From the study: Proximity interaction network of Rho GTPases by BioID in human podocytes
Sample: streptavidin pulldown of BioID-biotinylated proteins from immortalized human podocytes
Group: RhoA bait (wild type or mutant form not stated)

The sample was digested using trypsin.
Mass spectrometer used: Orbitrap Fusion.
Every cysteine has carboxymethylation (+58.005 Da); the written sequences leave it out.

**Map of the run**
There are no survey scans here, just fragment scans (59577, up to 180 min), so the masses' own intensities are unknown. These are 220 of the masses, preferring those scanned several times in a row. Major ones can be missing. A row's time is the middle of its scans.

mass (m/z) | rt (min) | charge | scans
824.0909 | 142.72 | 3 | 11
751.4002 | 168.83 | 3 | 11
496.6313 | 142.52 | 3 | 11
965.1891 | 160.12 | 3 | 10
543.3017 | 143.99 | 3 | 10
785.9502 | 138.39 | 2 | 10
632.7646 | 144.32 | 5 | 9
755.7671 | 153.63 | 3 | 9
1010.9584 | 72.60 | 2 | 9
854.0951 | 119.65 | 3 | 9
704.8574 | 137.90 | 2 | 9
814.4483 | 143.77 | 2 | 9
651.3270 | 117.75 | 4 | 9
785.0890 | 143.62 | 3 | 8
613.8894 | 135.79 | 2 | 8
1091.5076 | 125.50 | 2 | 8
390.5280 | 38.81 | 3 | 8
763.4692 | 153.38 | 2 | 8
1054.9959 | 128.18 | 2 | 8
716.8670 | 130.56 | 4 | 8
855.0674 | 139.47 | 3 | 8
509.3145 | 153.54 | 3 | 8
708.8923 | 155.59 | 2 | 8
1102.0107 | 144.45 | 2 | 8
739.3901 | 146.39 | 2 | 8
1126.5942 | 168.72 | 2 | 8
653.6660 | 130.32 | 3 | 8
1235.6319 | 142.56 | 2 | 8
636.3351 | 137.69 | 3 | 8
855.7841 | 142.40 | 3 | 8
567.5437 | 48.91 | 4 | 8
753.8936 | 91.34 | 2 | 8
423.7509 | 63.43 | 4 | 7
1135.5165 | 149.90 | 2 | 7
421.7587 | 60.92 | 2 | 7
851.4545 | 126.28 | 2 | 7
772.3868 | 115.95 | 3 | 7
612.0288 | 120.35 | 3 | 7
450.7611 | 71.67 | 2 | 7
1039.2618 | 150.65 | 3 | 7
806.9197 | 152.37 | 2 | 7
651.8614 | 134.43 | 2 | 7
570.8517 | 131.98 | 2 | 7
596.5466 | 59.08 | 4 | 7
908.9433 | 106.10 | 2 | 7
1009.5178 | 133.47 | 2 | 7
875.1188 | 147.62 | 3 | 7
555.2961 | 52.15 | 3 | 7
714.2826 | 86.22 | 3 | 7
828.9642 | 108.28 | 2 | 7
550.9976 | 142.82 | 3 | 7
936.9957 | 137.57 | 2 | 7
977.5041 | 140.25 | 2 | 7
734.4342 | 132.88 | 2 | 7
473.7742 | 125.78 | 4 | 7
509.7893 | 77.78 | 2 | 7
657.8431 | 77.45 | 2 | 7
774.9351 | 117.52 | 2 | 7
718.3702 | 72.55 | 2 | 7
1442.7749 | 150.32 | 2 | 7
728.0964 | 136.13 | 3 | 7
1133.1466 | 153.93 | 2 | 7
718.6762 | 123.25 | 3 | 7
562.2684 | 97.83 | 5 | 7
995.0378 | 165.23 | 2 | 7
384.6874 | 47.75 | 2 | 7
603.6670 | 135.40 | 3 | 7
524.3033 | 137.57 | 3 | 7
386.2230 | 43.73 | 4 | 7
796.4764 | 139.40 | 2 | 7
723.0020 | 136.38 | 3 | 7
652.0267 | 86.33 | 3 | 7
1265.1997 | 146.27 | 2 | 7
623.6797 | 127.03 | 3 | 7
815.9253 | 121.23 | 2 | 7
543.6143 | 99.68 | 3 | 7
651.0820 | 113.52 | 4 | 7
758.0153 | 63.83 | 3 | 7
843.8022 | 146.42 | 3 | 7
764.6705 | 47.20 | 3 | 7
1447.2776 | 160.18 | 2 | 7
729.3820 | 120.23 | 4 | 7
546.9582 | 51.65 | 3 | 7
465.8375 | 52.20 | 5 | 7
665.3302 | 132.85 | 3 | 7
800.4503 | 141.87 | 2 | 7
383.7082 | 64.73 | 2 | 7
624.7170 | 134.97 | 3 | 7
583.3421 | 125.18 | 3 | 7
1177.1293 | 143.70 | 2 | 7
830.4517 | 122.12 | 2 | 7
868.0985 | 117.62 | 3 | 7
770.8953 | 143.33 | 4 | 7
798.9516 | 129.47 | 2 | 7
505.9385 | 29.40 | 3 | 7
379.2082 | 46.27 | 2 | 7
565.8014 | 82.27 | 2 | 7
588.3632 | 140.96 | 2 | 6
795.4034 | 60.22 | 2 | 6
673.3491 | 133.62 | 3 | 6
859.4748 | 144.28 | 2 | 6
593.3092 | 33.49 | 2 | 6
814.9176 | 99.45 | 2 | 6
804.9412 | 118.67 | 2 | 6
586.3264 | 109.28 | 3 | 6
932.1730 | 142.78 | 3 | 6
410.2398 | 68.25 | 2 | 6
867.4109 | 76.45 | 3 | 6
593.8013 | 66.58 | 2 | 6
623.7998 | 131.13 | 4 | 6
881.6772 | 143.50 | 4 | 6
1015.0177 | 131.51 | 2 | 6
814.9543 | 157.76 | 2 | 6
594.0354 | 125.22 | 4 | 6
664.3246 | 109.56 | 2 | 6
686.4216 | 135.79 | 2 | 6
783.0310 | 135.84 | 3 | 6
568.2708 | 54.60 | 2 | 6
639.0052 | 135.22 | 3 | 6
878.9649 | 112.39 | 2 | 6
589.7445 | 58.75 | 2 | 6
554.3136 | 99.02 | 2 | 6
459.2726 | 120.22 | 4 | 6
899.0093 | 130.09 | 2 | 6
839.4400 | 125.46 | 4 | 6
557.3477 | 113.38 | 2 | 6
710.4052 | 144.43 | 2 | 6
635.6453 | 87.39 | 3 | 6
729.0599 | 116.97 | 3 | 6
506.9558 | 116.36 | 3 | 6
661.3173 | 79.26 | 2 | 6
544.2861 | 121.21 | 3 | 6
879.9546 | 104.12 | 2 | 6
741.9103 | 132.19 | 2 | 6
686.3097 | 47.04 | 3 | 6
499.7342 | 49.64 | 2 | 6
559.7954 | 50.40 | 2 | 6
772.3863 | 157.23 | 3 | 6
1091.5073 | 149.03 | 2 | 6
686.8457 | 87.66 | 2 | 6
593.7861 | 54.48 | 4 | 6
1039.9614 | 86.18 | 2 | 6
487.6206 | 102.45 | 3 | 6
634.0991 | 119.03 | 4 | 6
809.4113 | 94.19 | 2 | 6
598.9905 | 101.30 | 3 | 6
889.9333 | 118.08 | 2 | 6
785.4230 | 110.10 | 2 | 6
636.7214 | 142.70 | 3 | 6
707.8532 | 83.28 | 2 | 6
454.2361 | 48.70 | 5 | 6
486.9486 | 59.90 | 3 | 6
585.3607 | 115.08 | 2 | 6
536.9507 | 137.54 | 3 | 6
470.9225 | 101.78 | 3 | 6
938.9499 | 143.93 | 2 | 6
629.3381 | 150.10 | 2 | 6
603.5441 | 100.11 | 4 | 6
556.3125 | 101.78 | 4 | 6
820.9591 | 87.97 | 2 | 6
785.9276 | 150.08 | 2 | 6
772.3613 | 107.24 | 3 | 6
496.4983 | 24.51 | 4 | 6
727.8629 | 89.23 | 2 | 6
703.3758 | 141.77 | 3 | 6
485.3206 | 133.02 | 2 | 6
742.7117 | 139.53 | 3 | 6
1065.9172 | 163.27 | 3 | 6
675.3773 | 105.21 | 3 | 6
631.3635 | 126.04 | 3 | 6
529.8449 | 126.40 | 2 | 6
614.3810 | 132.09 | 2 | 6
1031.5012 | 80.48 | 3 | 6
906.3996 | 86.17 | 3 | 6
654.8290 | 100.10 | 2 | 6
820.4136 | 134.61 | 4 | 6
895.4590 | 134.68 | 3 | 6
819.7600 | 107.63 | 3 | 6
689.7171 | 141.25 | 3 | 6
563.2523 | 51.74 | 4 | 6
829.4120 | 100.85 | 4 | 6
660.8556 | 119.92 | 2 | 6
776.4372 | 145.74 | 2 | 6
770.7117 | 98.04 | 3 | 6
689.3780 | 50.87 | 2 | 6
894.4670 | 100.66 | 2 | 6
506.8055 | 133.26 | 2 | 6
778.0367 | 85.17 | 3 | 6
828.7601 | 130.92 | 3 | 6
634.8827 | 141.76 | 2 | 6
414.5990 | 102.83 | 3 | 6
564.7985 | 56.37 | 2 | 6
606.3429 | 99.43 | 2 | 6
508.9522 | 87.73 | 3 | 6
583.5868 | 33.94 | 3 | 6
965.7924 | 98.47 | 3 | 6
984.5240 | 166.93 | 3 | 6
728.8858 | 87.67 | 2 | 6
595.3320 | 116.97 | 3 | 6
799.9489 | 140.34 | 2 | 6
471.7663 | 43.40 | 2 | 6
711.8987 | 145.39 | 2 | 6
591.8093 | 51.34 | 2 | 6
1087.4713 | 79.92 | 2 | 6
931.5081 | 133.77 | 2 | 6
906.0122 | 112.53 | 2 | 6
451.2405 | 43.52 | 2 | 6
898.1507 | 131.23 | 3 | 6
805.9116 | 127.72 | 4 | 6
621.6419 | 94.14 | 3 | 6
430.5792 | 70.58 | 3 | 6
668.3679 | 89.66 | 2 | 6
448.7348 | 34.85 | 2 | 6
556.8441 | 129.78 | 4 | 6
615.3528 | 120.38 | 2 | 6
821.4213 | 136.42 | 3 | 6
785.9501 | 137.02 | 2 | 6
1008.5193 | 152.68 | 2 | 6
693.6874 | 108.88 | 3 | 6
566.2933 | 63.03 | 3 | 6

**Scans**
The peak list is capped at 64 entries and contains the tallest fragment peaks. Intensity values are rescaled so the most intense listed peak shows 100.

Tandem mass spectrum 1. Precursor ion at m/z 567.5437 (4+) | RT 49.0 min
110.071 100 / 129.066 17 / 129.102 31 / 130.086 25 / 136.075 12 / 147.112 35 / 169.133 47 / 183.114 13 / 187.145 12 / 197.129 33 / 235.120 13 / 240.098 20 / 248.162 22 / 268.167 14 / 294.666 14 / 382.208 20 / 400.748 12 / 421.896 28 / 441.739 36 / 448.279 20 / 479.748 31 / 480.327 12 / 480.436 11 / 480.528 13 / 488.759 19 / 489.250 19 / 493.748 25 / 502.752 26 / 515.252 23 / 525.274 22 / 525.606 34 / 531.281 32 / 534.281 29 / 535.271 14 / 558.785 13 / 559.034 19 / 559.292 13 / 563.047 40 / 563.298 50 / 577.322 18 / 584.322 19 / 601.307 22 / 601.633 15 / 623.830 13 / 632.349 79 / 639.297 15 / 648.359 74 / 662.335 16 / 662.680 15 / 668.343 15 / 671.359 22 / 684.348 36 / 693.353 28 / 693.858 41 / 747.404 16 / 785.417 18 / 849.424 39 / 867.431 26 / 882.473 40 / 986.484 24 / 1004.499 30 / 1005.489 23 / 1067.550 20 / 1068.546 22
Call: EQDQRPLHPVANPHAEISTK
Est. probability: 99%
Peak labels:
110.071 100 imm(H) / 129.066 17 unknown / 129.102 31 y1-H2O / 130.086 25 y1-NH3 / 136.075 12 unknown / 147.112 35 y1 / 169.133 47 internal-PV-CO / 183.114 13 unknown / 187.145 12 unknown / 197.129 33 internal-PV / 235.120 13 internal-HP / 240.098 20 b2-H2O / 248.162 22 y2 / 268.167 14 internal-PVA / 294.666 14 unknown / 382.208 20 internal-PVAN / 400.748 12 unknown / 421.896 28 y12+++ / 441.739 36 y8++ / 448.279 20 y4 / 479.748 31 unknown / 480.327 12 unknown / 480.436 11 unknown / 480.528 13 unknown / 488.759 19 unknown / 489.250 19 unknown / 493.748 25 b8-H2O++ / 502.752 26 b8++ / 515.252 23 unknown / 525.274 22 y10-H2O++ / 525.606 34 unknown / 531.281 32 unknown / 534.281 29 y10++ / 535.271 14 unknown / 558.785 13 unknown / 559.034 19 unknown / 559.292 13 unknown / 563.047 40 parent-H2O++++ / 563.298 50 parent-H2O++++ M+1 / 577.322 18 y5 / 584.322 19 unknown / 601.307 22 unknown / 601.633 15 unknown / 623.830 13 y12-NH3++ / 632.349 79 y12++ / 639.297 15 unknown / 648.359 74 y6 / 662.335 16 unknown / 662.680 15 unknown / 668.343 15 unknown / 671.359 22 unknown / 684.348 36 b12-H2O++ / 693.353 28 b12++ / 693.858 41 b12++ M+1 / 747.404 16 unknown / 785.417 18 y7 / 849.424 39 b7-H2O / 867.431 26 b7 / 882.473 40 y8 / 986.484 24 b8-H2O / 1004.499 30 b8 / 1005.489 23 unknown / 1067.550 20 y10 / 1068.546 22 y10 M+1

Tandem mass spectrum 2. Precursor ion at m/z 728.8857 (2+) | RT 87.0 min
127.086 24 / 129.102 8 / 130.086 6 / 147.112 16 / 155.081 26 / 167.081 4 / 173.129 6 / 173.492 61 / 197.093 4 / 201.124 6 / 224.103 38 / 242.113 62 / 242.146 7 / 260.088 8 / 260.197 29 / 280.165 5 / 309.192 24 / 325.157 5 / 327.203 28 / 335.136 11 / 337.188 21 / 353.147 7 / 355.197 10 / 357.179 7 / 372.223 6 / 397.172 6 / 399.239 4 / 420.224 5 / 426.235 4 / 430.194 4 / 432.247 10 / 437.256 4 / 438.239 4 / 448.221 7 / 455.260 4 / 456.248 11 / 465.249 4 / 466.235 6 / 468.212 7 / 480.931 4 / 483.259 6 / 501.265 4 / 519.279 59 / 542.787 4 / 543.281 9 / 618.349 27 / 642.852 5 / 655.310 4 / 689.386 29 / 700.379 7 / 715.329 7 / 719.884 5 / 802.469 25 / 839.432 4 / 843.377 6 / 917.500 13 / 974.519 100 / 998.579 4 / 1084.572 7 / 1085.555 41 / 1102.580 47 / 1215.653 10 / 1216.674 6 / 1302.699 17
Call: GPSLQGDLAVSGDIK
Est. probability: 99%
Peak labels:
127.086 24 a2 / 129.102 8 y1-H2O / 130.086 6 y1-NH3 / 147.112 16 y1 / 155.081 26 b2 / 167.081 4 unknown / 173.129 6 internal-SL-CO / 173.492 61 unknown / 197.093 4 unknown / 201.124 6 internal-SL / 224.103 38 b3-H2O / 242.113 62 b3 / 242.146 7 unknown / 260.088 8 internal-SGD / 260.197 29 y2 / 280.165 5 unknown / 309.192 24 unknown / 325.157 5 unknown / 327.203 28 a4 / 335.136 11 unknown / 337.188 21 b4-H2O / 353.147 7 unknown / 355.197 10 b4 / 357.179 7 internal-GDLA / 372.223 6 unknown / 397.172 6 unknown / 399.239 4 unknown / 420.224 5 unknown / 426.235 4 internal-PSLQ / 430.194 4 unknown / 432.247 10 y4 / 437.256 4 unknown / 438.239 4 unknown / 448.221 7 unknown / 455.260 4 a5 / 456.248 11 unknown / 465.249 4 b5-H2O / 466.235 6 b5-NH3 / 468.212 7 unknown / 480.931 4 unknown / 483.259 6 b5 / 501.265 4 y5-H2O / 519.279 59 y5 / 542.787 4 y11-H2O++ / 543.281 9 y11-NH3++ / 618.349 27 y6 / 642.852 5 y13-H2O++ / 655.310 4 b7 / 689.386 29 y7 / 700.379 7 y14++ / 715.329 7 unknown / 719.884 5 parent-H2O++ / 802.469 25 y8 / 839.432 4 b9 / 843.377 6 unknown / 917.500 13 y9 / 974.519 100 y10 / 998.579 4 unknown / 1084.572 7 y11-H2O / 1085.555 41 y11-NH3 / 1102.580 47 y11 / 1215.653 10 y12 / 1216.674 6 unknown / 1302.699 17 y13

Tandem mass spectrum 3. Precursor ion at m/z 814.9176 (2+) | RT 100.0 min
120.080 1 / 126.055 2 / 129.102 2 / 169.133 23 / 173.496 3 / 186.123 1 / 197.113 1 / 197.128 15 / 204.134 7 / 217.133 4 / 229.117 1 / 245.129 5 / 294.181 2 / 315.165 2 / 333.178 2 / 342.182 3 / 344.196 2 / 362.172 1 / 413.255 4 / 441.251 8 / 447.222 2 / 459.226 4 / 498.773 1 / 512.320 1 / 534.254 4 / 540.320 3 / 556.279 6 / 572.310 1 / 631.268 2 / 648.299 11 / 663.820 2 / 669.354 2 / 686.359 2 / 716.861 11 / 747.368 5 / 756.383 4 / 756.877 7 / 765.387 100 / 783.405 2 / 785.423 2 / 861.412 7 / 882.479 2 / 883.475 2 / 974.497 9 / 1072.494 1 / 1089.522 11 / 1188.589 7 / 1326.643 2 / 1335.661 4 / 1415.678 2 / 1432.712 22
Call: VPPFVDLNVNSNEGK
Est. probability: 99%
Peak labels:
120.080 1 imm(F) / 126.055 2 unknown / 129.102 2 y1-H2O / 169.133 23 a2 / 173.496 3 unknown / 186.123 1 y2-H2O / 197.113 1 unknown / 197.128 15 b2 / 204.134 7 y2 / 217.133 4 internal-PF-CO / 229.117 1 internal-DL / 245.129 5 internal-PF / 294.181 2 b3 / 315.165 2 y3-H2O / 333.178 2 y3 / 342.182 3 internal-PPF / 344.196 2 internal-PFV / 362.172 1 internal-FVD / 413.255 4 a4 / 441.251 8 b4 / 447.222 2 y4 / 459.226 4 internal-PFVD / 498.773 1 unknown / 512.320 1 unknown / 534.254 4 y5 / 540.320 3 b5 / 556.279 6 internal-PPFVD / 572.310 1 internal-PFVDL / 631.268 2 y6-NH3 / 648.299 11 y6 / 663.820 2 unknown / 669.354 2 unknown / 686.359 2 unknown / 716.861 11 y13++ / 747.368 5 y7 / 756.383 4 y14-H2O++ / 756.877 7 y14-NH3++ / 765.387 100 y14++ / 783.405 2 unknown / 785.423 2 unknown / 861.412 7 y8 / 882.479 2 b8 / 883.475 2 unknown / 974.497 9 y9 / 1072.494 1 y10-NH3 / 1089.522 11 y10 / 1188.589 7 y11 / 1326.643 2 unknown / 1335.661 4 y12 / 1415.678 2 y13-NH3 / 1432.712 22 y13

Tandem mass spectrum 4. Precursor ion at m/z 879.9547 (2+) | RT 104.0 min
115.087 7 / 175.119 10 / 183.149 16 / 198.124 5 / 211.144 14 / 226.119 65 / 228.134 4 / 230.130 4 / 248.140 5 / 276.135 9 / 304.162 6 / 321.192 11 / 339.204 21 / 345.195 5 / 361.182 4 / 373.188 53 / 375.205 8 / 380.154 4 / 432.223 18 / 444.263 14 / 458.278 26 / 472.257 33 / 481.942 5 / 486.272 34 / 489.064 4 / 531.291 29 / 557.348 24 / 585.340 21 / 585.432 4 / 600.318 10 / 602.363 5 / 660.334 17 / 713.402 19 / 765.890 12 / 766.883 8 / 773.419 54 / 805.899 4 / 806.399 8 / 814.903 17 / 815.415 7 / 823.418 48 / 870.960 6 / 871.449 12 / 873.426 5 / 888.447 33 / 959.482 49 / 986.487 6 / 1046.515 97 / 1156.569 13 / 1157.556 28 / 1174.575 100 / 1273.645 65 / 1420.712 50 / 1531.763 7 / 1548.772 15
Call: LPQFVQSADLEVQER
Est. probability: 99%
Peak labels:
115.087 7 unknown / 175.119 10 y1 / 183.149 16 a2 / 198.124 5 internal-PQ-CO / 211.144 14 b2 / 226.119 65 internal-PQ / 228.134 4 internal-VQ / 230.130 4 unknown / 248.140 5 internal-QF-CO / 276.135 9 internal-QF / 304.162 6 y2 / 321.192 11 b3-H2O / 339.204 21 b3 / 345.195 5 unknown / 361.182 4 unknown / 373.188 53 internal-PQF / 375.205 8 internal-QFV / 380.154 4 unknown / 432.223 18 y3 / 444.263 14 unknown / 458.278 26 a4 / 472.257 33 internal-PQFV / 481.942 5 unknown / 486.272 34 b4 / 489.064 4 unknown / 531.291 29 y4 / 557.348 24 a5 / 585.340 21 b5 / 585.432 4 unknown / 600.318 10 internal-PQFVQ / 602.363 5 unknown / 660.334 17 y5 / 713.402 19 b6 / 765.890 12 y13-H2O++ / 766.883 8 unknown / 773.419 54 y6 / 805.899 4 unknown / 806.399 8 unknown / 814.903 17 y14-NH3++ / 815.415 7 unknown / 823.418 48 y14++ / 870.960 6 parent-H2O++ / 871.449 12 parent-NH3++ / 873.426 5 unknown / 888.447 33 y7 / 959.482 49 y8 / 986.487 6 unknown / 1046.515 97 y9 / 1156.569 13 y10-H2O / 1157.556 28 y10-NH3 / 1174.575 100 y10 / 1273.645 65 y11 / 1420.712 50 y12 / 1531.763 7 unknown / 1548.772 15 y13

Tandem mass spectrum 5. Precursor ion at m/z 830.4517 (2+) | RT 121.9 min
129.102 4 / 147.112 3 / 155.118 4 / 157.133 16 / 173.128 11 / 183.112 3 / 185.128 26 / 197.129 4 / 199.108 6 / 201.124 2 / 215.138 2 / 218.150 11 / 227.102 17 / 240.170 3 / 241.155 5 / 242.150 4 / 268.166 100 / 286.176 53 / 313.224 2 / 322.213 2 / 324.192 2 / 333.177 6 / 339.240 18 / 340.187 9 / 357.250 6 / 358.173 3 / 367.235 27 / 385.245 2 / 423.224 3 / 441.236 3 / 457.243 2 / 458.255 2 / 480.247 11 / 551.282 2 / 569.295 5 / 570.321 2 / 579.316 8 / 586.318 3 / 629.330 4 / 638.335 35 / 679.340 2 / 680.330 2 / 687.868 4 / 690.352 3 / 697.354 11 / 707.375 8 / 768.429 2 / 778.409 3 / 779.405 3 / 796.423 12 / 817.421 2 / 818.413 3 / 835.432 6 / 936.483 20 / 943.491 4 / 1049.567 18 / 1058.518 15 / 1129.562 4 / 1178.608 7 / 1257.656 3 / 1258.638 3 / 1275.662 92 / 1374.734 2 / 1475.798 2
Call: ALTVPELTQQVFDAK
Est. probability: 99%
Peak labels:
129.102 4 y1-H2O / 147.112 3 y1 / 155.118 4 unknown / 157.133 16 a2 / 173.128 11 unknown / 183.112 3 unknown / 185.128 26 b2 / 197.129 4 internal-VP / 199.108 6 internal-PE-CO / 201.124 2 y2-NH3 / 215.138 2 internal-LT / 218.150 11 y2 / 227.102 17 internal-PE / 240.170 3 unknown / 241.155 5 unknown / 242.150 4 unknown / 268.166 100 b3-H2O / 286.176 53 b3 / 313.224 2 unknown / 322.213 2 unknown / 324.192 2 unknown / 333.177 6 y3 / 339.240 18 unknown / 340.187 9 internal-PEL / 357.250 6 a4 / 358.173 3 internal-TQQ / 367.235 27 b4-H2O / 385.245 2 b4 / 423.224 3 unknown / 441.236 3 internal-PELT / 457.243 2 internal-TQQV / 458.255 2 unknown / 480.247 11 y4 / 551.282 2 unknown / 569.295 5 internal-PELTQ / 570.321 2 unknown / 579.316 8 y5 / 586.318 3 unknown / 629.330 4 y11-H2O++ / 638.335 35 y11++ / 679.340 2 unknown / 680.330 2 unknown / 687.868 4 y12++ / 690.352 3 y6-NH3 / 697.354 11 internal-PELTQQ / 707.375 8 y6 / 768.429 2 unknown / 778.409 3 unknown / 779.405 3 unknown / 796.423 12 unknown / 817.421 2 y7-H2O / 818.413 3 y7-NH3 / 835.432 6 y7 / 936.483 20 y8 / 943.491 4 unknown / 1049.567 18 y9 / 1058.518 15 unknown / 1129.562 4 unknown / 1178.608 7 y10 / 1257.656 3 y11-H2O / 1258.638 3 y11-NH3 / 1275.662 92 y11 / 1374.734 2 y12 / 1475.798 2 unknown

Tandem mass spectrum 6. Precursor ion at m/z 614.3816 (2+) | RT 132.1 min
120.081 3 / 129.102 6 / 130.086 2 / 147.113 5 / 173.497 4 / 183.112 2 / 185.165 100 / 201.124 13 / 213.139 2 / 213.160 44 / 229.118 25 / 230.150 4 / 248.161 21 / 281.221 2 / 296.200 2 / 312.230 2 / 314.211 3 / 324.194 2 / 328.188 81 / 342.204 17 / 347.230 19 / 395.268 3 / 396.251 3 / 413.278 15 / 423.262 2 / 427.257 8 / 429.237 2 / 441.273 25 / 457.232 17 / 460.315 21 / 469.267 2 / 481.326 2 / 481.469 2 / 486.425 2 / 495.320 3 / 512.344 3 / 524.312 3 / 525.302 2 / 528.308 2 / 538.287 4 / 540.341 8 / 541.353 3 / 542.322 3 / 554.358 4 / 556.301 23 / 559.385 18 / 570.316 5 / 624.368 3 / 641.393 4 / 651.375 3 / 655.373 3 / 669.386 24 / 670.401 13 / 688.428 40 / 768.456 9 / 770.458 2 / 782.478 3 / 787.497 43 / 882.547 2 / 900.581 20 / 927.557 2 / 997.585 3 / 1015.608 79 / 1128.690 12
Call: VLDLVEVLVTK
Est. probability: 99%
Peak labels:
120.081 3 unknown / 129.102 6 y1-H2O / 130.086 2 y1-NH3 / 147.113 5 y1 / 173.497 4 unknown / 183.112 2 internal-VT-H2O / 185.165 100 a2 / 201.124 13 internal-VT / 213.139 2 unknown / 213.160 44 b2 / 229.118 25 internal-LD / 230.150 4 y2-H2O / 248.161 21 y2 / 281.221 2 unknown / 296.200 2 internal-LVT-H2O / 312.230 2 internal-VLV / 314.211 3 internal-LVT / 324.194 2 unknown / 328.188 81 b3 / 342.204 17 internal-LDL / 347.230 19 y3 / 395.268 3 unknown / 396.251 3 unknown / 413.278 15 a4 / 423.262 2 b4-H2O / 427.257 8 unknown / 429.237 2 unknown / 441.273 25 b4 / 457.232 17 internal-DLVE / 460.315 21 y4 / 469.267 2 unknown / 481.326 2 unknown / 481.469 2 unknown / 486.425 2 unknown / 495.320 3 unknown / 512.344 3 a5 / 524.312 3 unknown / 525.302 2 unknown / 528.308 2 unknown / 538.287 4 unknown / 540.341 8 b5 / 541.353 3 unknown / 542.322 3 unknown / 554.358 4 unknown / 556.301 23 unknown / 559.385 18 y5 / 570.316 5 unknown / 624.368 3 unknown / 641.393 4 a6 / 651.375 3 b6-H2O / 655.373 3 unknown / 669.386 24 b6 / 670.401 13 unknown / 688.428 40 y6 / 768.456 9 b7 / 770.458 2 unknown / 782.478 3 unknown / 787.497 43 y7 / 882.547 2 unknown / 900.581 20 y8 / 927.557 2 unknown / 997.585 3 unknown / 1015.608 79 y9 / 1128.690 12 y10

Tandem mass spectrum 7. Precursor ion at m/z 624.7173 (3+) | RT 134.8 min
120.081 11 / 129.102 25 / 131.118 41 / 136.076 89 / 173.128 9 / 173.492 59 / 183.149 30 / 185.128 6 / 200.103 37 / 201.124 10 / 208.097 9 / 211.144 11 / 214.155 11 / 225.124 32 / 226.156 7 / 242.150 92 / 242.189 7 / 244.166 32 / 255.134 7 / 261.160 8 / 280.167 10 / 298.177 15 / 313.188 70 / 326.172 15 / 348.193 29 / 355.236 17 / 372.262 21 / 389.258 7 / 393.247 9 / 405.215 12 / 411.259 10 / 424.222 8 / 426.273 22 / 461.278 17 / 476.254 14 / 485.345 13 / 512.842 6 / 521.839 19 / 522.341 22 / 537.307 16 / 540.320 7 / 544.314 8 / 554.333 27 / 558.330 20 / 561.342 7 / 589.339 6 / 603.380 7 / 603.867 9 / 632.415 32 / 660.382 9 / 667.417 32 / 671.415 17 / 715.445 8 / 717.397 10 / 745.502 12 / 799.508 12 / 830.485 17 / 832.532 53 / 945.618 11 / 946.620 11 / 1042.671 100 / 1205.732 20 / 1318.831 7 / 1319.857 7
Call: LQIAQLYPISIFIKPK
Est. probability: 99%
Peak labels:
120.081 11 imm(F) / 129.102 25 y1-H2O / 131.118 41 unknown / 136.076 89 imm(Y) / 173.128 9 internal-IS-CO / 173.492 59 unknown / 183.149 30 internal-PI-CO / 185.128 6 internal-IA / 200.103 37 internal-AQ / 201.124 10 internal-IS / 208.097 9 unknown / 211.144 11 internal-PI / 214.155 11 a2 / 225.124 32 b2-NH3 / 226.156 7 y2-H2O / 242.150 92 b2 / 242.189 7 internal-IK / 244.166 32 y2 / 255.134 7 unknown / 261.160 8 internal-IF / 280.167 10 internal-PIS-H2O / 298.177 15 internal-PIS / 313.188 70 internal-QIA / 326.172 15 unknown / 348.193 29 internal-SIF / 355.236 17 b3 / 372.262 21 y3 / 389.258 7 internal-FIK / 393.247 9 unknown / 405.215 12 internal-QLY / 411.259 10 internal-PISI / 424.222 8 unknown / 426.273 22 b4 / 461.278 17 internal-ISIF / 476.254 14 internal-AQLY / 485.345 13 y4 / 512.842 6 unknown / 521.839 19 y9++ / 522.341 22 y9++ M+1 / 537.307 16 b5-NH3 / 540.320 7 unknown / 544.314 8 unknown / 554.333 27 b5 / 558.330 20 internal-PISIF / 561.342 7 unknown / 589.339 6 unknown / 603.380 7 unknown / 603.867 9 unknown / 632.415 32 y5 / 660.382 9 unknown / 667.417 32 b6 / 671.415 17 internal-PISIFI / 715.445 8 unknown / 717.397 10 unknown / 745.502 12 y6 / 799.508 12 unknown / 830.485 17 b7 / 832.532 53 y7 / 945.618 11 y8 / 946.620 11 y8 M+1 / 1042.671 100 y9 / 1205.732 20 y10 / 1318.831 7 y11 / 1319.857 7 unknown

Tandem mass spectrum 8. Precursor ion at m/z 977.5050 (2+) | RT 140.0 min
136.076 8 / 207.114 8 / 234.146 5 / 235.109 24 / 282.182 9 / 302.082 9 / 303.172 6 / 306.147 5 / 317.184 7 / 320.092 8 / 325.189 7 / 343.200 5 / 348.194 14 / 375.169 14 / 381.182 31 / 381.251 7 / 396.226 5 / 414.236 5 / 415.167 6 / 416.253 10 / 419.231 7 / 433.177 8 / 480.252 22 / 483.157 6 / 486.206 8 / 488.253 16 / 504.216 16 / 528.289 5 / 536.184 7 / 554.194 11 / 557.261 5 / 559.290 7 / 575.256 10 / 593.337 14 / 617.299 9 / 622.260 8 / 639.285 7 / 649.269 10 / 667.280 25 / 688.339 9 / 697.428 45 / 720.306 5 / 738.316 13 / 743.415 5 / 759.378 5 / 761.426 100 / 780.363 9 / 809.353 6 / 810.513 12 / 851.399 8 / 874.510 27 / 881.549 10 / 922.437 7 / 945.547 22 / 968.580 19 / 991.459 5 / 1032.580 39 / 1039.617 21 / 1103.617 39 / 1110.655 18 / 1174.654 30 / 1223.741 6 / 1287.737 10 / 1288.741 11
Call: YAICSALAASALPALVM(ox)SK
Est. probability: 99%
Peak labels:
136.076 8 imm(Y) / 207.114 8 a2 / 234.146 5 y2 / 235.109 24 b2 / 282.182 9 internal-ALP / 302.082 9 internal-CSA-H2O / 303.172 6 unknown / 306.147 5 unknown / 317.184 7 y3-CH4SO / 320.092 8 internal-CSA / 325.189 7 unknown / 343.200 5 internal-SALA / 348.194 14 b3 / 375.169 14 unknown / 381.182 31 y3 / 381.251 7 internal-PALV / 396.226 5 unknown / 414.236 5 unknown / 415.167 6 unknown / 416.253 10 y4-CH4SO / 419.231 7 unknown / 433.177 8 internal-AICS / 480.252 22 y4 / 483.157 6 unknown / 486.206 8 unknown / 488.253 16 unknown / 504.216 16 unknown / 528.289 5 internal-PALVM(ox) / 536.184 7 unknown / 554.194 11 unknown / 557.261 5 unknown / 559.290 7 unknown / 575.256 10 unknown / 593.337 14 y5 / 617.299 9 unknown / 622.260 8 unknown / 639.285 7 a6 / 649.269 10 b6-H2O / 667.280 25 b6 / 688.339 9 unknown / 697.428 45 y7-CH4SO / 720.306 5 unknown / 738.316 13 unknown / 743.415 5 y7-H2O / 759.378 5 unknown / 761.426 100 y7 / 780.363 9 b7 / 809.353 6 unknown / 810.513 12 y8-CH4SO / 851.399 8 b8 / 874.510 27 y8 / 881.549 10 y9-CH4SO / 922.437 7 b9 / 945.547 22 y9 / 968.580 19 y10-CH4SO / 991.459 5 b10-H2O / 1032.580 39 y10 / 1039.617 21 y11-CH4SO / 1103.617 39 y11 / 1110.655 18 y12-CH4SO / 1174.654 30 y12 / 1223.741 6 y13-CH4SO / 1287.737 10 y13 / 1288.741 11 y13 M+1

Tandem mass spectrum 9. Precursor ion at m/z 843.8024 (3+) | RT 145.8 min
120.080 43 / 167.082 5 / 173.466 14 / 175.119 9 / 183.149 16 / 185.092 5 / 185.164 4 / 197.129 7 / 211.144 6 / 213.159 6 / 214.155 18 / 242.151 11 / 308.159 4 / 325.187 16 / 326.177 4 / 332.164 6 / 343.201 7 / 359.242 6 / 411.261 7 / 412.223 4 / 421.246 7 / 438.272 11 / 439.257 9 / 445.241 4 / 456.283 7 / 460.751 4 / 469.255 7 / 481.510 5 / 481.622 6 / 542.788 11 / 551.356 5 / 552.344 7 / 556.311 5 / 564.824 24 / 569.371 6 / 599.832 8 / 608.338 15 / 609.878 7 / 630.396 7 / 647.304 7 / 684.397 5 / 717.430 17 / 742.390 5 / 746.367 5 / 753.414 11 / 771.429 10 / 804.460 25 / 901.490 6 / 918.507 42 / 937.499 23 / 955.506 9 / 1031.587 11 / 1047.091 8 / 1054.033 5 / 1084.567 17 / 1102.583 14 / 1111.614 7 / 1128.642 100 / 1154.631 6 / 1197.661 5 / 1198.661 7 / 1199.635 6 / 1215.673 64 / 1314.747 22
Call: QITIIDSPSFIVSPLNSSSALALR
Est. probability: 99%
Peak labels:
120.080 43 imm(F) / 167.082 5 internal-SP-H2O / 173.466 14 unknown / 175.119 9 y1 / 183.149 16 internal-PL-CO / 185.092 5 internal-SP / 185.164 4 internal-IV-CO / 197.129 7 unknown / 211.144 6 internal-PL / 213.159 6 internal-IV / 214.155 18 a2 / 242.151 11 b2 / 308.159 4 unknown / 325.187 16 b3-H2O / 326.177 4 b3-NH3 / 332.164 6 internal-PSF / 343.201 7 b3 / 359.242 6 y3 / 411.261 7 unknown / 412.223 4 internal-SPLN / 421.246 7 unknown / 438.272 11 b4-H2O / 439.257 9 b4-NH3 / 445.241 4 unknown / 456.283 7 b4 / 460.751 4 unknown / 469.255 7 unknown / 481.510 5 unknown / 481.622 6 unknown / 542.788 11 unknown / 551.356 5 b5-H2O / 552.344 7 b5-NH3 / 556.311 5 y11-NH3++ / 564.824 24 y11++ / 569.371 6 b5 / 599.832 8 y12-NH3++ / 608.338 15 y12++ / 609.878 7 unknown / 630.396 7 y6 / 647.304 7 unknown / 684.397 5 b6 / 717.430 17 y7 / 742.390 5 unknown / 746.367 5 unknown / 753.414 11 b7-H2O / 771.429 10 b7 / 804.460 25 y8 / 901.490 6 y9-NH3 / 918.507 42 y9 / 937.499 23 b9-H2O / 955.506 9 b9 / 1031.587 11 y10 / 1047.091 8 unknown / 1054.033 5 unknown / 1084.567 17 b10-H2O / 1102.583 14 b10 / 1111.614 7 y11-NH3 / 1128.642 100 y11 / 1154.631 6 unknown / 1197.661 5 b11-H2O / 1198.661 7 y12-NH3 / 1199.635 6 unknown / 1215.673 64 b11 / 1314.747 22 b12

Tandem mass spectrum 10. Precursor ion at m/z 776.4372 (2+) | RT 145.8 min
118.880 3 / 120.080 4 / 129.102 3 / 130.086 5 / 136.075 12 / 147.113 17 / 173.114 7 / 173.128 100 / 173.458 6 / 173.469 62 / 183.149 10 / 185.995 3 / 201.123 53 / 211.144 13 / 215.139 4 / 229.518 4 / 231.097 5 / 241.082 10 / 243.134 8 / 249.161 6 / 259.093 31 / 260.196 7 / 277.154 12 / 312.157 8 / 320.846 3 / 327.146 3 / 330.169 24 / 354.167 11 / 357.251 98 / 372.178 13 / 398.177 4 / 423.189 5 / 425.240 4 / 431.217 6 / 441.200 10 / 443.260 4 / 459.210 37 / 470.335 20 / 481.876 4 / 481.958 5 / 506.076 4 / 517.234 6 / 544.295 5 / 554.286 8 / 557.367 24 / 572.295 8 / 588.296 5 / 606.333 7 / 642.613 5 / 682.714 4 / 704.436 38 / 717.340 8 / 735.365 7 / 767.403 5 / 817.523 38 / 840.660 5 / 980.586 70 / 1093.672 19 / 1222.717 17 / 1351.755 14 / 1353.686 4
Call: SLEEIYLFSLPIK
Est. probability: 99%
Peak labels:
118.880 3 unknown / 120.080 4 imm(F) / 129.102 3 y1-H2O / 130.086 5 y1-NH3 / 136.075 12 imm(Y) / 147.113 17 y1 / 173.114 7 unknown / 173.128 100 a2 / 173.458 6 unknown / 173.469 62 unknown / 183.149 10 internal-LP-CO / 185.995 3 unknown / 201.123 53 b2 / 211.144 13 internal-LP / 215.139 4 internal-LE-CO / 229.518 4 unknown / 231.097 5 internal-EE-CO / 241.082 10 internal-EE-H2O / 243.134 8 internal-LE / 249.161 6 internal-IY-CO / 259.093 31 internal-EE / 260.196 7 y2 / 277.154 12 internal-IY / 312.157 8 b3-H2O / 320.846 3 unknown / 327.146 3 unknown / 330.169 24 b3 / 354.167 11 internal-LEE-H2O / 357.251 98 y3 / 372.178 13 internal-LEE / 398.177 4 unknown / 423.189 5 unknown / 425.240 4 unknown / 431.217 6 a4 / 441.200 10 b4-H2O / 443.260 4 unknown / 459.210 37 b4 / 470.335 20 y4 / 481.876 4 unknown / 481.958 5 unknown / 506.076 4 unknown / 517.234 6 unknown / 544.295 5 a5 / 554.286 8 b5-H2O / 557.367 24 y5 / 572.295 8 b5 / 588.296 5 unknown / 606.333 7 unknown / 642.613 5 unknown / 682.714 4 unknown / 704.436 38 y6 / 717.340 8 b6-H2O / 735.365 7 b6 / 767.403 5 unknown / 817.523 38 y7 / 840.660 5 unknown / 980.586 70 y8 / 1093.672 19 y9 / 1222.717 17 y10 / 1351.755 14 y11 / 1353.686 4 unknown

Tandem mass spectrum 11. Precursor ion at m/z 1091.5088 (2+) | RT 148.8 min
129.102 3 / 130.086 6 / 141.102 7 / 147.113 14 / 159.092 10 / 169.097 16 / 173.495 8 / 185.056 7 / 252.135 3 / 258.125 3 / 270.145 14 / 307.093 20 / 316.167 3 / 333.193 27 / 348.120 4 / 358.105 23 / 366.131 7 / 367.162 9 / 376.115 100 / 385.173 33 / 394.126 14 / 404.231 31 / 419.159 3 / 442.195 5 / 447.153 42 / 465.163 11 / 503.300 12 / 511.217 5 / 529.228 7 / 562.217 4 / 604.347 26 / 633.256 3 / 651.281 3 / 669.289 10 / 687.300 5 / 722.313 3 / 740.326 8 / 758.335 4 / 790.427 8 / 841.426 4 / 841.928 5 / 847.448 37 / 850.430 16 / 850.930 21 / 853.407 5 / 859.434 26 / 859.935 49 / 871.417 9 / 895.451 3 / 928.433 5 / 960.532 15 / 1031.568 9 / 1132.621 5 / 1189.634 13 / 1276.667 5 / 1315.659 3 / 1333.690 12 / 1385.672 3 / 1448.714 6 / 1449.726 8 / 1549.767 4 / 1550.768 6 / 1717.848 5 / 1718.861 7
Call: (fo)-YDSAPATDGSGTALGWTVAWK
Est. probability: 85%
Lower-ranked matches: something unlisted [15%]
Peak labels:
129.102 3 y1-H2O / 130.086 6 y1-NH3 / 141.102 7 internal-AP-CO / 147.113 14 y1 / 159.092 10 imm(W) / 169.097 16 internal-AP / 173.495 8 unknown / 185.056 7 unknown / 252.135 3 internal-PAT-H2O / 258.125 3 internal-AW / 270.145 14 internal-PAT / 307.093 20 b2 / 316.167 3 y2-NH3 / 333.193 27 y2 / 348.120 4 unknown / 358.105 23 unknown / 366.131 7 a3 / 367.162 9 unknown / 376.115 100 b3-H2O / 385.173 33 internal-PATD / 394.126 14 b3 / 404.231 31 y3 / 419.159 3 unknown / 442.195 5 internal-PATDG / 447.153 42 b4-H2O / 465.163 11 b4 / 503.300 12 y4 / 511.217 5 unknown / 529.228 7 internal-PATDGS / 562.217 4 b5 / 604.347 26 y5 / 633.256 3 b6 / 651.281 3 unknown / 669.289 10 unknown / 687.300 5 unknown / 722.313 3 unknown / 740.326 8 unknown / 758.335 4 unknown / 790.427 8 y6 / 841.426 4 unknown / 841.928 5 unknown / 847.448 37 y7 / 850.430 16 y17-H2O++ / 850.930 21 y17-H2O++ M+1 / 853.407 5 unknown / 859.434 26 y17++ / 859.935 49 y17++ M+1 / 871.417 9 unknown / 895.451 3 unknown / 928.433 5 unknown / 960.532 15 y8 / 1031.568 9 y9 / 1132.621 5 y10 / 1189.634 13 y11 / 1276.667 5 y12 / 1315.659 3 unknown / 1333.690 12 y13 / 1385.672 3 unknown / 1448.714 6 y14 / 1449.726 8 y14 M+1 / 1549.767 4 y15 / 1550.768 6 y15 M+1 / 1717.848 5 y17 / 1718.861 7 y17 M+1

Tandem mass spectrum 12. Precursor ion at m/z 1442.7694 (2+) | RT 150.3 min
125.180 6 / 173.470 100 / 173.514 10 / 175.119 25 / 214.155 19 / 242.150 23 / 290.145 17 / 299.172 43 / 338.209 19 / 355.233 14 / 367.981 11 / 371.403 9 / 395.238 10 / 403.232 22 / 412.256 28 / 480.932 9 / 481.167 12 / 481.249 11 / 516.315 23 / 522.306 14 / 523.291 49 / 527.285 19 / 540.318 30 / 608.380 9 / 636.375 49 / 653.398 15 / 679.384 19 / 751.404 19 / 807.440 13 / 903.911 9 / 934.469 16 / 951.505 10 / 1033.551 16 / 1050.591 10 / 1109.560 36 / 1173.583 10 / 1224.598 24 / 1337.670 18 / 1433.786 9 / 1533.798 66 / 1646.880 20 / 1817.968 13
Call: QILGQLDGGSVAVLPVIDSTNQYLLDR
Est. probability: 99%
Peak labels:
125.180 6 unknown / 173.470 100 unknown / 173.514 10 unknown / 175.119 25 y1 / 214.155 19 a2 / 242.150 23 b2 / 290.145 17 y2 / 299.172 43 internal-LGQ / 338.209 19 b3-NH3 / 355.233 14 b3 / 367.981 11 unknown / 371.403 9 unknown / 395.238 10 unknown / 403.232 22 y3 / 412.256 28 b4 / 480.932 9 unknown / 481.167 12 unknown / 481.249 11 unknown / 516.315 23 y4 / 522.306 14 b5-H2O / 523.291 49 b5-NH3 / 527.285 19 unknown / 540.318 30 b5 / 608.380 9 unknown / 636.375 49 b6-NH3 / 653.398 15 b6 / 679.384 19 y5 / 751.404 19 b7-NH3 / 807.440 13 y6 / 903.911 9 unknown / 934.469 16 unknown / 951.505 10 b10-H2O / 1033.551 16 unknown / 1050.591 10 unknown / 1109.560 36 y9 / 1173.583 10 unknown / 1224.598 24 y10 / 1337.670 18 y11 / 1433.786 9 parent-H2O++ / 1533.798 66 y13 / 1646.880 20 y14 / 1817.968 13 unknown

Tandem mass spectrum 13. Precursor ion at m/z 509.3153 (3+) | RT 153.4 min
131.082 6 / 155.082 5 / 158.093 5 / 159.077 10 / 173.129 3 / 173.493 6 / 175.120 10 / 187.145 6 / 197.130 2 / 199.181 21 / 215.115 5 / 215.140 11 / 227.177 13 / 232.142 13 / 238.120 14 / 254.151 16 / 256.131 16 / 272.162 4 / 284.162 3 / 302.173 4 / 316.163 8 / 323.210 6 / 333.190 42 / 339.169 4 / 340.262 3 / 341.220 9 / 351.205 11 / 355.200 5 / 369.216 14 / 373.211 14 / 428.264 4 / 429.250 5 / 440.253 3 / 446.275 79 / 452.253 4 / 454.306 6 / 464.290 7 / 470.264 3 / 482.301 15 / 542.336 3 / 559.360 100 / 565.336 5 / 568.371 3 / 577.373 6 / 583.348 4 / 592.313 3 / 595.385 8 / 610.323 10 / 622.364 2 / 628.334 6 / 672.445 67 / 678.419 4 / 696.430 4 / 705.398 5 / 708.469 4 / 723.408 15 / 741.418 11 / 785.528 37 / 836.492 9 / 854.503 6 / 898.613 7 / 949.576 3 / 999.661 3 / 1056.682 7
Call: ASITPGTILIILTGR
Est. probability: 99%
Peak labels:
131.082 6 a2 / 155.082 5 internal-PG / 158.093 5 y1-NH3 / 159.077 10 b2 / 173.129 3 unknown / 173.493 6 unknown / 175.120 10 y1 / 187.145 6 internal-IT-CO / 197.130 2 internal-IT-H2O / 199.181 21 internal-IL-CO / 215.115 5 y2-NH3 / 215.140 11 internal-IT / 227.177 13 internal-IL / 232.142 13 y2 / 238.120 14 internal-TPG-H2O / 254.151 16 b3-H2O / 256.131 16 internal-TPG / 272.162 4 b3 / 284.162 3 internal-SIT-H2O / 302.173 4 internal-SIT / 316.163 8 y3-NH3 / 323.210 6 unknown / 333.190 42 y3 / 339.169 4 unknown / 340.262 3 internal-ILI / 341.220 9 unknown / 351.205 11 unknown / 355.200 5 b4-H2O / 369.216 14 internal-ITPG / 373.211 14 b4 / 428.264 4 y4-H2O / 429.250 5 y4-NH3 / 440.253 3 unknown / 446.275 79 y4 / 452.253 4 b5-H2O / 454.306 6 unknown / 464.290 7 unknown / 470.264 3 b5 / 482.301 15 internal-PGTIL / 542.336 3 y5-NH3 / 559.360 100 y5 / 565.336 5 unknown / 568.371 3 y11-H2O++ / 577.373 6 y11++ / 583.348 4 unknown / 592.313 3 unknown / 595.385 8 internal-PGTILI / 610.323 10 b7-H2O / 622.364 2 unknown / 628.334 6 b7 / 672.445 67 y6 / 678.419 4 unknown / 696.430 4 unknown / 705.398 5 unknown / 708.469 4 unknown / 723.408 15 b8-H2O / 741.418 11 b8 / 785.528 37 y7 / 836.492 9 b9-H2O / 854.503 6 b9 / 898.613 7 y8 / 949.576 3 b10-H2O / 999.661 3 y9 / 1056.682 7 y10

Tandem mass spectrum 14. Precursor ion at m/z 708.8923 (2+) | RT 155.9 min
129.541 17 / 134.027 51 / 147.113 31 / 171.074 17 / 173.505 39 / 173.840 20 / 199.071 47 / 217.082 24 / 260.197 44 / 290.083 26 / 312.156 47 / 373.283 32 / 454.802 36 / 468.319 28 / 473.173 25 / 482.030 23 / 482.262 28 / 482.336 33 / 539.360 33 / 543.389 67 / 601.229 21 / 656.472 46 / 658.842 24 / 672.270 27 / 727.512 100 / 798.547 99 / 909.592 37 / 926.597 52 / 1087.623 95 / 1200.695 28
Call: ESLCQAALGLILK
Est. probability: 99%
Peak labels:
129.541 17 unknown / 134.027 51 unknown / 147.113 31 y1 / 171.074 17 unknown / 173.505 39 unknown / 173.840 20 unknown / 199.071 47 b2-H2O / 217.082 24 b2 / 260.197 44 y2 / 290.083 26 internal-CQ / 312.156 47 b3-H2O / 373.283 32 y3 / 454.802 36 unknown / 468.319 28 unknown / 473.173 25 b4-H2O / 482.030 23 unknown / 482.262 28 unknown / 482.336 33 unknown / 539.360 33 unknown / 543.389 67 y5 / 601.229 21 b5-H2O / 656.472 46 y6 / 658.842 24 unknown / 672.270 27 b6-H2O / 727.512 100 y7 / 798.547 99 y8 / 909.592 37 y9-NH3 / 926.597 52 y9 / 1087.623 95 y10 / 1200.695 28 y11

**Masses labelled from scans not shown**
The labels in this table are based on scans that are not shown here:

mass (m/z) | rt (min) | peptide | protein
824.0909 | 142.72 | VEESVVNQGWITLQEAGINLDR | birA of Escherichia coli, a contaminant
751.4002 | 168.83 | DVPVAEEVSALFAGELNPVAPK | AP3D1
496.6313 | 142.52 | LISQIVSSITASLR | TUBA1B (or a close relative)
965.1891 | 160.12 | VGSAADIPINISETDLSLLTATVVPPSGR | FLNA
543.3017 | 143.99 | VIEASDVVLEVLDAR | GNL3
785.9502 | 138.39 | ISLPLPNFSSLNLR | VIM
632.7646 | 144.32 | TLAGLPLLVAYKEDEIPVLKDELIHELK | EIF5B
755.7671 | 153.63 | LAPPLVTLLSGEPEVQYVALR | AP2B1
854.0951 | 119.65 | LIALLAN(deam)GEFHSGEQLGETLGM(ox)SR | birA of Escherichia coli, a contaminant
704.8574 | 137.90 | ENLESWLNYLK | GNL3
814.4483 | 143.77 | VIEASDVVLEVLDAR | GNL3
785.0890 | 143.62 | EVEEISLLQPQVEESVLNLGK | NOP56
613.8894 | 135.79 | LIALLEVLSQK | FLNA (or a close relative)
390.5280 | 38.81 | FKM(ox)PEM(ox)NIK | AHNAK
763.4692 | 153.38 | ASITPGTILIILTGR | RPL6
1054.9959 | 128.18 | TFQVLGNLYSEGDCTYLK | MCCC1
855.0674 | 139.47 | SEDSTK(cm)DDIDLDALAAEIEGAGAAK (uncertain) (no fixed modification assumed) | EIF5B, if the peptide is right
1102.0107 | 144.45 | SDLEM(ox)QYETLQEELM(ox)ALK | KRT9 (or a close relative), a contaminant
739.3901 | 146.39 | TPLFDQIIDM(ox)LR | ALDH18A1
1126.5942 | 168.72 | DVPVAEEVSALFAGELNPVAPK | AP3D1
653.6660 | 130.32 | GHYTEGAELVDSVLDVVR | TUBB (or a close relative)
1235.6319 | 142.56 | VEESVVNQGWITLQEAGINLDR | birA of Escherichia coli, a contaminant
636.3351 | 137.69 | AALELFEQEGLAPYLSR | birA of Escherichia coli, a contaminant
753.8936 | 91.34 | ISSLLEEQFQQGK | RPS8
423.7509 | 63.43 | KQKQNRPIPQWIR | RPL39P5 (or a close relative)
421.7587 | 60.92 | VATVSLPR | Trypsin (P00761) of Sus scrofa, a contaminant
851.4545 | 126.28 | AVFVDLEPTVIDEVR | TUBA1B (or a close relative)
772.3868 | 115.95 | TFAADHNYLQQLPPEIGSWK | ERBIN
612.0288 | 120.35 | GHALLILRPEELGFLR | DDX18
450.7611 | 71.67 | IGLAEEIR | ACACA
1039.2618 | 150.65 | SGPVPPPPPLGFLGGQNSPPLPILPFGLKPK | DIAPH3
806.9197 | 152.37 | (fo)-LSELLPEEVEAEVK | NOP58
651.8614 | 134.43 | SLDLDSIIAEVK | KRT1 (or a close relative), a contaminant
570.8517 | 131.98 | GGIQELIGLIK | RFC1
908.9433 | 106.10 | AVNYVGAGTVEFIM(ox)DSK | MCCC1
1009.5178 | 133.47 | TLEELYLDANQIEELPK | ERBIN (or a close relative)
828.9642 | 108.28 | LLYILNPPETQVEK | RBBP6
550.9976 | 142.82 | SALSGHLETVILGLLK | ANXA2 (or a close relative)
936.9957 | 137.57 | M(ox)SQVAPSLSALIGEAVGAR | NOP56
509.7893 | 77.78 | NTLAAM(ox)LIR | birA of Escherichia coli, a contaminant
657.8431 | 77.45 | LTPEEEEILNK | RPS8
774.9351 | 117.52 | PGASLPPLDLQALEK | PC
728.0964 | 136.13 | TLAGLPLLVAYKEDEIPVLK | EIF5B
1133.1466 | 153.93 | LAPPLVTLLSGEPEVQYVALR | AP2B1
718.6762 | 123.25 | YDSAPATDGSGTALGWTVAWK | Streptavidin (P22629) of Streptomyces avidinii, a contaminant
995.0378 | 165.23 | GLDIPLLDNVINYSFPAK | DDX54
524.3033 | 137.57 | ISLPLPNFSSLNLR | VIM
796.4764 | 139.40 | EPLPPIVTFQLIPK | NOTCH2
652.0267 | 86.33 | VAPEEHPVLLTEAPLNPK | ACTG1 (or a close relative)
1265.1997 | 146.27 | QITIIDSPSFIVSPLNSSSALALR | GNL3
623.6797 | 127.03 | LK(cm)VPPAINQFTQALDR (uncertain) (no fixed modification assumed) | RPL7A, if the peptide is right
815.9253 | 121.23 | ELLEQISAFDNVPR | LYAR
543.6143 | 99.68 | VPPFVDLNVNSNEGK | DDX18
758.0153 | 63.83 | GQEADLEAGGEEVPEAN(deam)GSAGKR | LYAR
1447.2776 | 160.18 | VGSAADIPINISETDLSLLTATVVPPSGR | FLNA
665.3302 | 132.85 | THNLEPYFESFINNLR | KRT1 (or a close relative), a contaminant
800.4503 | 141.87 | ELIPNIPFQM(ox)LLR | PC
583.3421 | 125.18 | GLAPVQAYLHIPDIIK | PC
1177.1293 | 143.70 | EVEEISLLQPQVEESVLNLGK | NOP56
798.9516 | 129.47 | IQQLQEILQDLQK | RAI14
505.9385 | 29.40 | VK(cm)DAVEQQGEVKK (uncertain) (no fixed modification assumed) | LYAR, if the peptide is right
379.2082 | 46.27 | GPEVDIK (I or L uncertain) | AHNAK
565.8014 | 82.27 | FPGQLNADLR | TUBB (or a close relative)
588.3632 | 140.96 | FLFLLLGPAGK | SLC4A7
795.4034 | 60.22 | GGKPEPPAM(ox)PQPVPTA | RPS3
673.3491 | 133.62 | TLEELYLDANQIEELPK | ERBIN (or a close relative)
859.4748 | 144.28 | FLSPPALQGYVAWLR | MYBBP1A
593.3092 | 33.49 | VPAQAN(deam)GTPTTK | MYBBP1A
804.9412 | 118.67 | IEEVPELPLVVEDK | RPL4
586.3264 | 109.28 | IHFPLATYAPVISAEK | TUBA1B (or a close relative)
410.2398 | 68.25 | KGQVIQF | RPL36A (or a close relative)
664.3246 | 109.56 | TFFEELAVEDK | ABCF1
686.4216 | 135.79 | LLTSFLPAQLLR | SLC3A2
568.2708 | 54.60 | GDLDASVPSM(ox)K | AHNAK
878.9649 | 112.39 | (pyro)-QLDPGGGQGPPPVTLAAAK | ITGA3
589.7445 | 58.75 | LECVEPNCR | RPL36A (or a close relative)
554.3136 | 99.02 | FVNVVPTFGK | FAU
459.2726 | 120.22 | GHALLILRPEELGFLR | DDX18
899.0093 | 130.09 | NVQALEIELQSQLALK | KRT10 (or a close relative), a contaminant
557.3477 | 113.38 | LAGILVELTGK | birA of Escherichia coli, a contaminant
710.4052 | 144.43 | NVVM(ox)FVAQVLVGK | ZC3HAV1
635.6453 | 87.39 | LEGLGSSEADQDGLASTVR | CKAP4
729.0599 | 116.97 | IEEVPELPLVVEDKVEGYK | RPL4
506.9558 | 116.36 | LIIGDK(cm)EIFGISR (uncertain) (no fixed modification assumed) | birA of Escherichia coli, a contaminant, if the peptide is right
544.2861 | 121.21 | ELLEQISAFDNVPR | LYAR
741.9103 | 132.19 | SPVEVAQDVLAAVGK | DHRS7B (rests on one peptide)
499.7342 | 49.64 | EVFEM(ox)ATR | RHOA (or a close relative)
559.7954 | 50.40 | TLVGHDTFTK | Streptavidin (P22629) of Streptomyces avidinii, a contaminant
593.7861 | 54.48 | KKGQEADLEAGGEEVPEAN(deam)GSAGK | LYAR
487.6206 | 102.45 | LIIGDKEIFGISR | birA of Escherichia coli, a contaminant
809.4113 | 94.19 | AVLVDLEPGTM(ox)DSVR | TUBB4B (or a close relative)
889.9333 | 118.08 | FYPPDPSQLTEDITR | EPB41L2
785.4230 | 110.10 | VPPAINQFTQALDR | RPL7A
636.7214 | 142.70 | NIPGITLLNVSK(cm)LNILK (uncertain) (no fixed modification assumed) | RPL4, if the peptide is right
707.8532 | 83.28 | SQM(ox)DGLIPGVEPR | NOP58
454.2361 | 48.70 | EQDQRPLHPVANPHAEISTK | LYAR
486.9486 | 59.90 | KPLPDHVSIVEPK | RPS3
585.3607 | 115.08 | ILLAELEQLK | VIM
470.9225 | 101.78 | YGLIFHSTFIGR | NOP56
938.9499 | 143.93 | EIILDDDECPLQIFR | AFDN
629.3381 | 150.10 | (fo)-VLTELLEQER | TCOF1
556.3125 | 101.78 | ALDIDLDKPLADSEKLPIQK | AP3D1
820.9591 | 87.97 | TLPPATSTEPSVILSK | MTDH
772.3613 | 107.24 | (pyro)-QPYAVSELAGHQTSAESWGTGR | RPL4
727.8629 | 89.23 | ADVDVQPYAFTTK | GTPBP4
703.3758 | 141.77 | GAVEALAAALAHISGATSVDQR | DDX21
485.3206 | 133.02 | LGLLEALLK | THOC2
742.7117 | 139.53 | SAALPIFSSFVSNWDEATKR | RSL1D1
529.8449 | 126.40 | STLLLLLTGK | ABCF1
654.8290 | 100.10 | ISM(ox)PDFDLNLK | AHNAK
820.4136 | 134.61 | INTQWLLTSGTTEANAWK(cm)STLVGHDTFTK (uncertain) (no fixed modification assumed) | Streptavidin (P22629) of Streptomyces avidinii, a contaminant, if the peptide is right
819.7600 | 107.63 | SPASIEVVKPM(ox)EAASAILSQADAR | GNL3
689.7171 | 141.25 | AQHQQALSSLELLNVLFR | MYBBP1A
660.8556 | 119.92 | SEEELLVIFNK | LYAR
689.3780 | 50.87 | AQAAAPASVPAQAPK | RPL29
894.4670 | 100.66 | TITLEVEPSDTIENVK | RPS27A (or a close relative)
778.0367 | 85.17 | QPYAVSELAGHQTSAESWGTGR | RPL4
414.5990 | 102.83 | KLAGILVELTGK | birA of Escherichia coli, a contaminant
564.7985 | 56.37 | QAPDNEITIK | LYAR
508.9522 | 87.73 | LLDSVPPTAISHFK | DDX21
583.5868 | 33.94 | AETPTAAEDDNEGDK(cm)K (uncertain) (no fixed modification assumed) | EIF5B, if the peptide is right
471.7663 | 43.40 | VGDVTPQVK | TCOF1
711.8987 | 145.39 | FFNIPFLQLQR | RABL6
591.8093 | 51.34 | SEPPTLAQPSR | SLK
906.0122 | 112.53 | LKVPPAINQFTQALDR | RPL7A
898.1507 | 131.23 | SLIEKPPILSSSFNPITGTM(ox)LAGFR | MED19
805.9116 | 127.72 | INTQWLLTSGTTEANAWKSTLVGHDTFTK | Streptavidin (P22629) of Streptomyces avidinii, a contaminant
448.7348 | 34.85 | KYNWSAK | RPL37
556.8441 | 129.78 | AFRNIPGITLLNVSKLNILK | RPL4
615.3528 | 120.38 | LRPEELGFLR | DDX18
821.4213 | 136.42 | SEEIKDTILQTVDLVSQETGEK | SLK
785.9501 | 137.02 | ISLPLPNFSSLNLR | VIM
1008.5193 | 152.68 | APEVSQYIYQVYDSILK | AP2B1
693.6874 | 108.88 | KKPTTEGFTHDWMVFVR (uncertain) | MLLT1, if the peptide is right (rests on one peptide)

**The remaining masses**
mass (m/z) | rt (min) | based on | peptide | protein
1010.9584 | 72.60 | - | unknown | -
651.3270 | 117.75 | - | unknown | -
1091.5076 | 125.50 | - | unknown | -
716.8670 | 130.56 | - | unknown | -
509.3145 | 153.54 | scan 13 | ASITPGTILIILTGR | RPL6
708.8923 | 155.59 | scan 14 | ESLCQAALGLILK | MCCC1
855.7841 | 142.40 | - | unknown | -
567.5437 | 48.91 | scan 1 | EQDQRPLHPVANPHAEISTK | LYAR
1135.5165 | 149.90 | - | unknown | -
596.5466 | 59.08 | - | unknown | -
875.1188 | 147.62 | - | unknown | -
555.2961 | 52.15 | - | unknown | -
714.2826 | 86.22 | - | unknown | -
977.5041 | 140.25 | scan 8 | YAICSALAASALPALVM(ox)SK | RPL4
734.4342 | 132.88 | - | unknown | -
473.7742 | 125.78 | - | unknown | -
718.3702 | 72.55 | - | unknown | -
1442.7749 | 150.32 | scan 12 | QILGQLDGGSVAVLPVIDSTNQYLLDR | birA of Escherichia coli, a contaminant
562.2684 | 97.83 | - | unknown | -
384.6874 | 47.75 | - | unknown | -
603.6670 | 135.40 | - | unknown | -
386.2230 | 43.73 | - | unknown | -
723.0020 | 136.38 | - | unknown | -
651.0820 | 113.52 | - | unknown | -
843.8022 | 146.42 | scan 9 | QITIIDSPSFIVSPLNSSSALALR | GNL3
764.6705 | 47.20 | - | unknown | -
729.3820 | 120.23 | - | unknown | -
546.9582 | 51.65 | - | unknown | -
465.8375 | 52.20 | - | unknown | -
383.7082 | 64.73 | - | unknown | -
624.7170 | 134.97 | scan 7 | LQIAQLYPISIFIKPK | DLG1
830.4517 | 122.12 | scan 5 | ALTVPELTQQVFDAK | TUBB
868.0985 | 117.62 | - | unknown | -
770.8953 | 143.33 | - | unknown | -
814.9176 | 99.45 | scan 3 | VPPFVDLNVNSNEGK | DDX18
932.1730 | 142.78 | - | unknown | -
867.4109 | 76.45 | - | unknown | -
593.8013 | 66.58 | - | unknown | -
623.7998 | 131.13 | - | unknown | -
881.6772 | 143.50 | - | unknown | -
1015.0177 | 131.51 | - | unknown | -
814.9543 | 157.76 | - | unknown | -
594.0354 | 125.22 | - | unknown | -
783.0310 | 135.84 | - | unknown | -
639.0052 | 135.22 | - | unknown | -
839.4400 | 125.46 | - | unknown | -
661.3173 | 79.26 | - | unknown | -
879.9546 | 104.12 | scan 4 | LPQFVQSADLEVQER | AP3D1
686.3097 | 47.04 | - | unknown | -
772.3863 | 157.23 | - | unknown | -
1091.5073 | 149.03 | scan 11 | (fo)-YDSAPATDGSGTALGWTVAWK | Streptavidin (P22629) of Streptomyces avidinii, a contaminant
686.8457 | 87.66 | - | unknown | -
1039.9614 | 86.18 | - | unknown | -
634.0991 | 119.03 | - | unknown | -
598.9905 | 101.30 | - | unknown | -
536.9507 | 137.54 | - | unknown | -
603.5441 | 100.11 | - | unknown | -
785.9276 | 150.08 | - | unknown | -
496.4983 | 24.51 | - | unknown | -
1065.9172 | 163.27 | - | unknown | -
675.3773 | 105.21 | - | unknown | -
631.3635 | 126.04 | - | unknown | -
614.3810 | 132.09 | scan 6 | VLDLVEVLVTK | MYBBP1A
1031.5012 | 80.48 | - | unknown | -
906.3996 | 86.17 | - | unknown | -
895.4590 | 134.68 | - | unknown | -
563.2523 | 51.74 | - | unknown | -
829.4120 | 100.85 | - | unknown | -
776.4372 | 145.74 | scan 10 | SLEEIYLFSLPIK | RPS2
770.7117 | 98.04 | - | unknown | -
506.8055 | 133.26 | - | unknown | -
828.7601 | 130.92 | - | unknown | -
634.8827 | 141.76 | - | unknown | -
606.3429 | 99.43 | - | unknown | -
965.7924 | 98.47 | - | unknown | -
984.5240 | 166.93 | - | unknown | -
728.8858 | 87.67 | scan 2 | GPSLQGDLAVSGDIK | AHNAK
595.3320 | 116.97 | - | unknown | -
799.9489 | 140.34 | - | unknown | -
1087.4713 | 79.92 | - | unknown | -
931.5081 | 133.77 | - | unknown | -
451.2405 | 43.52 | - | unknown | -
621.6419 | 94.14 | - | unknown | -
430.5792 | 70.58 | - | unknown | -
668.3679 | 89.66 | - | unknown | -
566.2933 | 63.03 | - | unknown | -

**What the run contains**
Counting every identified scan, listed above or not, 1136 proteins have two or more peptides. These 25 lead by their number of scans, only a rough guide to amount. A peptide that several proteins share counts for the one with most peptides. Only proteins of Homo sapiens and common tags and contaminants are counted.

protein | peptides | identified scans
Neuroblast differentiation-associated protein AHNAK (AHNAK, Q09666) | 259 | 651
Filamin-A (FLNA, P21333) | 142 | 484
Streptavidin (P22629, Streptomyces avidinii), a common contaminant | 30 | 330
Bifunctional ligase/repressor BirA (birA, P06709, Escherichia coli), a common contaminant | 35 | 306
Eukaryotic translation initiation factor 5B (EIF5B, O60841) | 72 | 285
Cell growth-regulating nucleolar protein (LYAR, Q9NX58) | 52 | 276
Large ribosomal subunit protein uL4 (RPL4, P36578) | 50 | 234
Nucleolar protein 56 (NOP56, O00567) | 67 | 230
AP-3 complex subunit delta-1 (AP3D1, O14617) | 55 | 221
ATP-dependent RNA helicase DDX18 (DDX18, Q9NVP1) | 38 | 193
Guanine nucleotide-binding protein-like 3 (GNL3, Q9BVP2) | 40 | 180
Vimentin (VIM, P08670) | 43 | 177
Tubulin beta chain (TUBB, P07437) | 33 | 162
Ankycorbin (RAI14, Q9P0K7) | 64 | 157
Nucleolar RNA helicase 2 (DDX21, Q9NR30) | 52 | 155
Tubulin alpha-1B chain (TUBA1B, P68363) (or a close relative) | 30 | 152
Myb-binding protein 1A (MYBBP1A, Q9BQG0) | 55 | 151
Pyruvate carboxylase, mitochondrial (PC, P11498) | 45 | 147
Methylcrotonoyl-CoA carboxylase subunit alpha, mitochondrial (MCCC1, Q96RQ3) | 37 | 142
STE20-like serine/threonine-protein kinase (SLK, Q9H2G2) | 53 | 132
RNA cytidine acetyltransferase (NAT10, Q9H0A0) | 50 | 132
Erbin (ERBIN, Q96RT1) | 53 | 127
Actin, cytoplasmic 2 (ACTG1, P63261) | 30 | 127
Keratin, type II cytoskeletal 1 (KRT1, P04264), a common contaminant | 38 | 123
Nucleolar protein 58 (NOP58, Q9Y2X3) | 36 | 121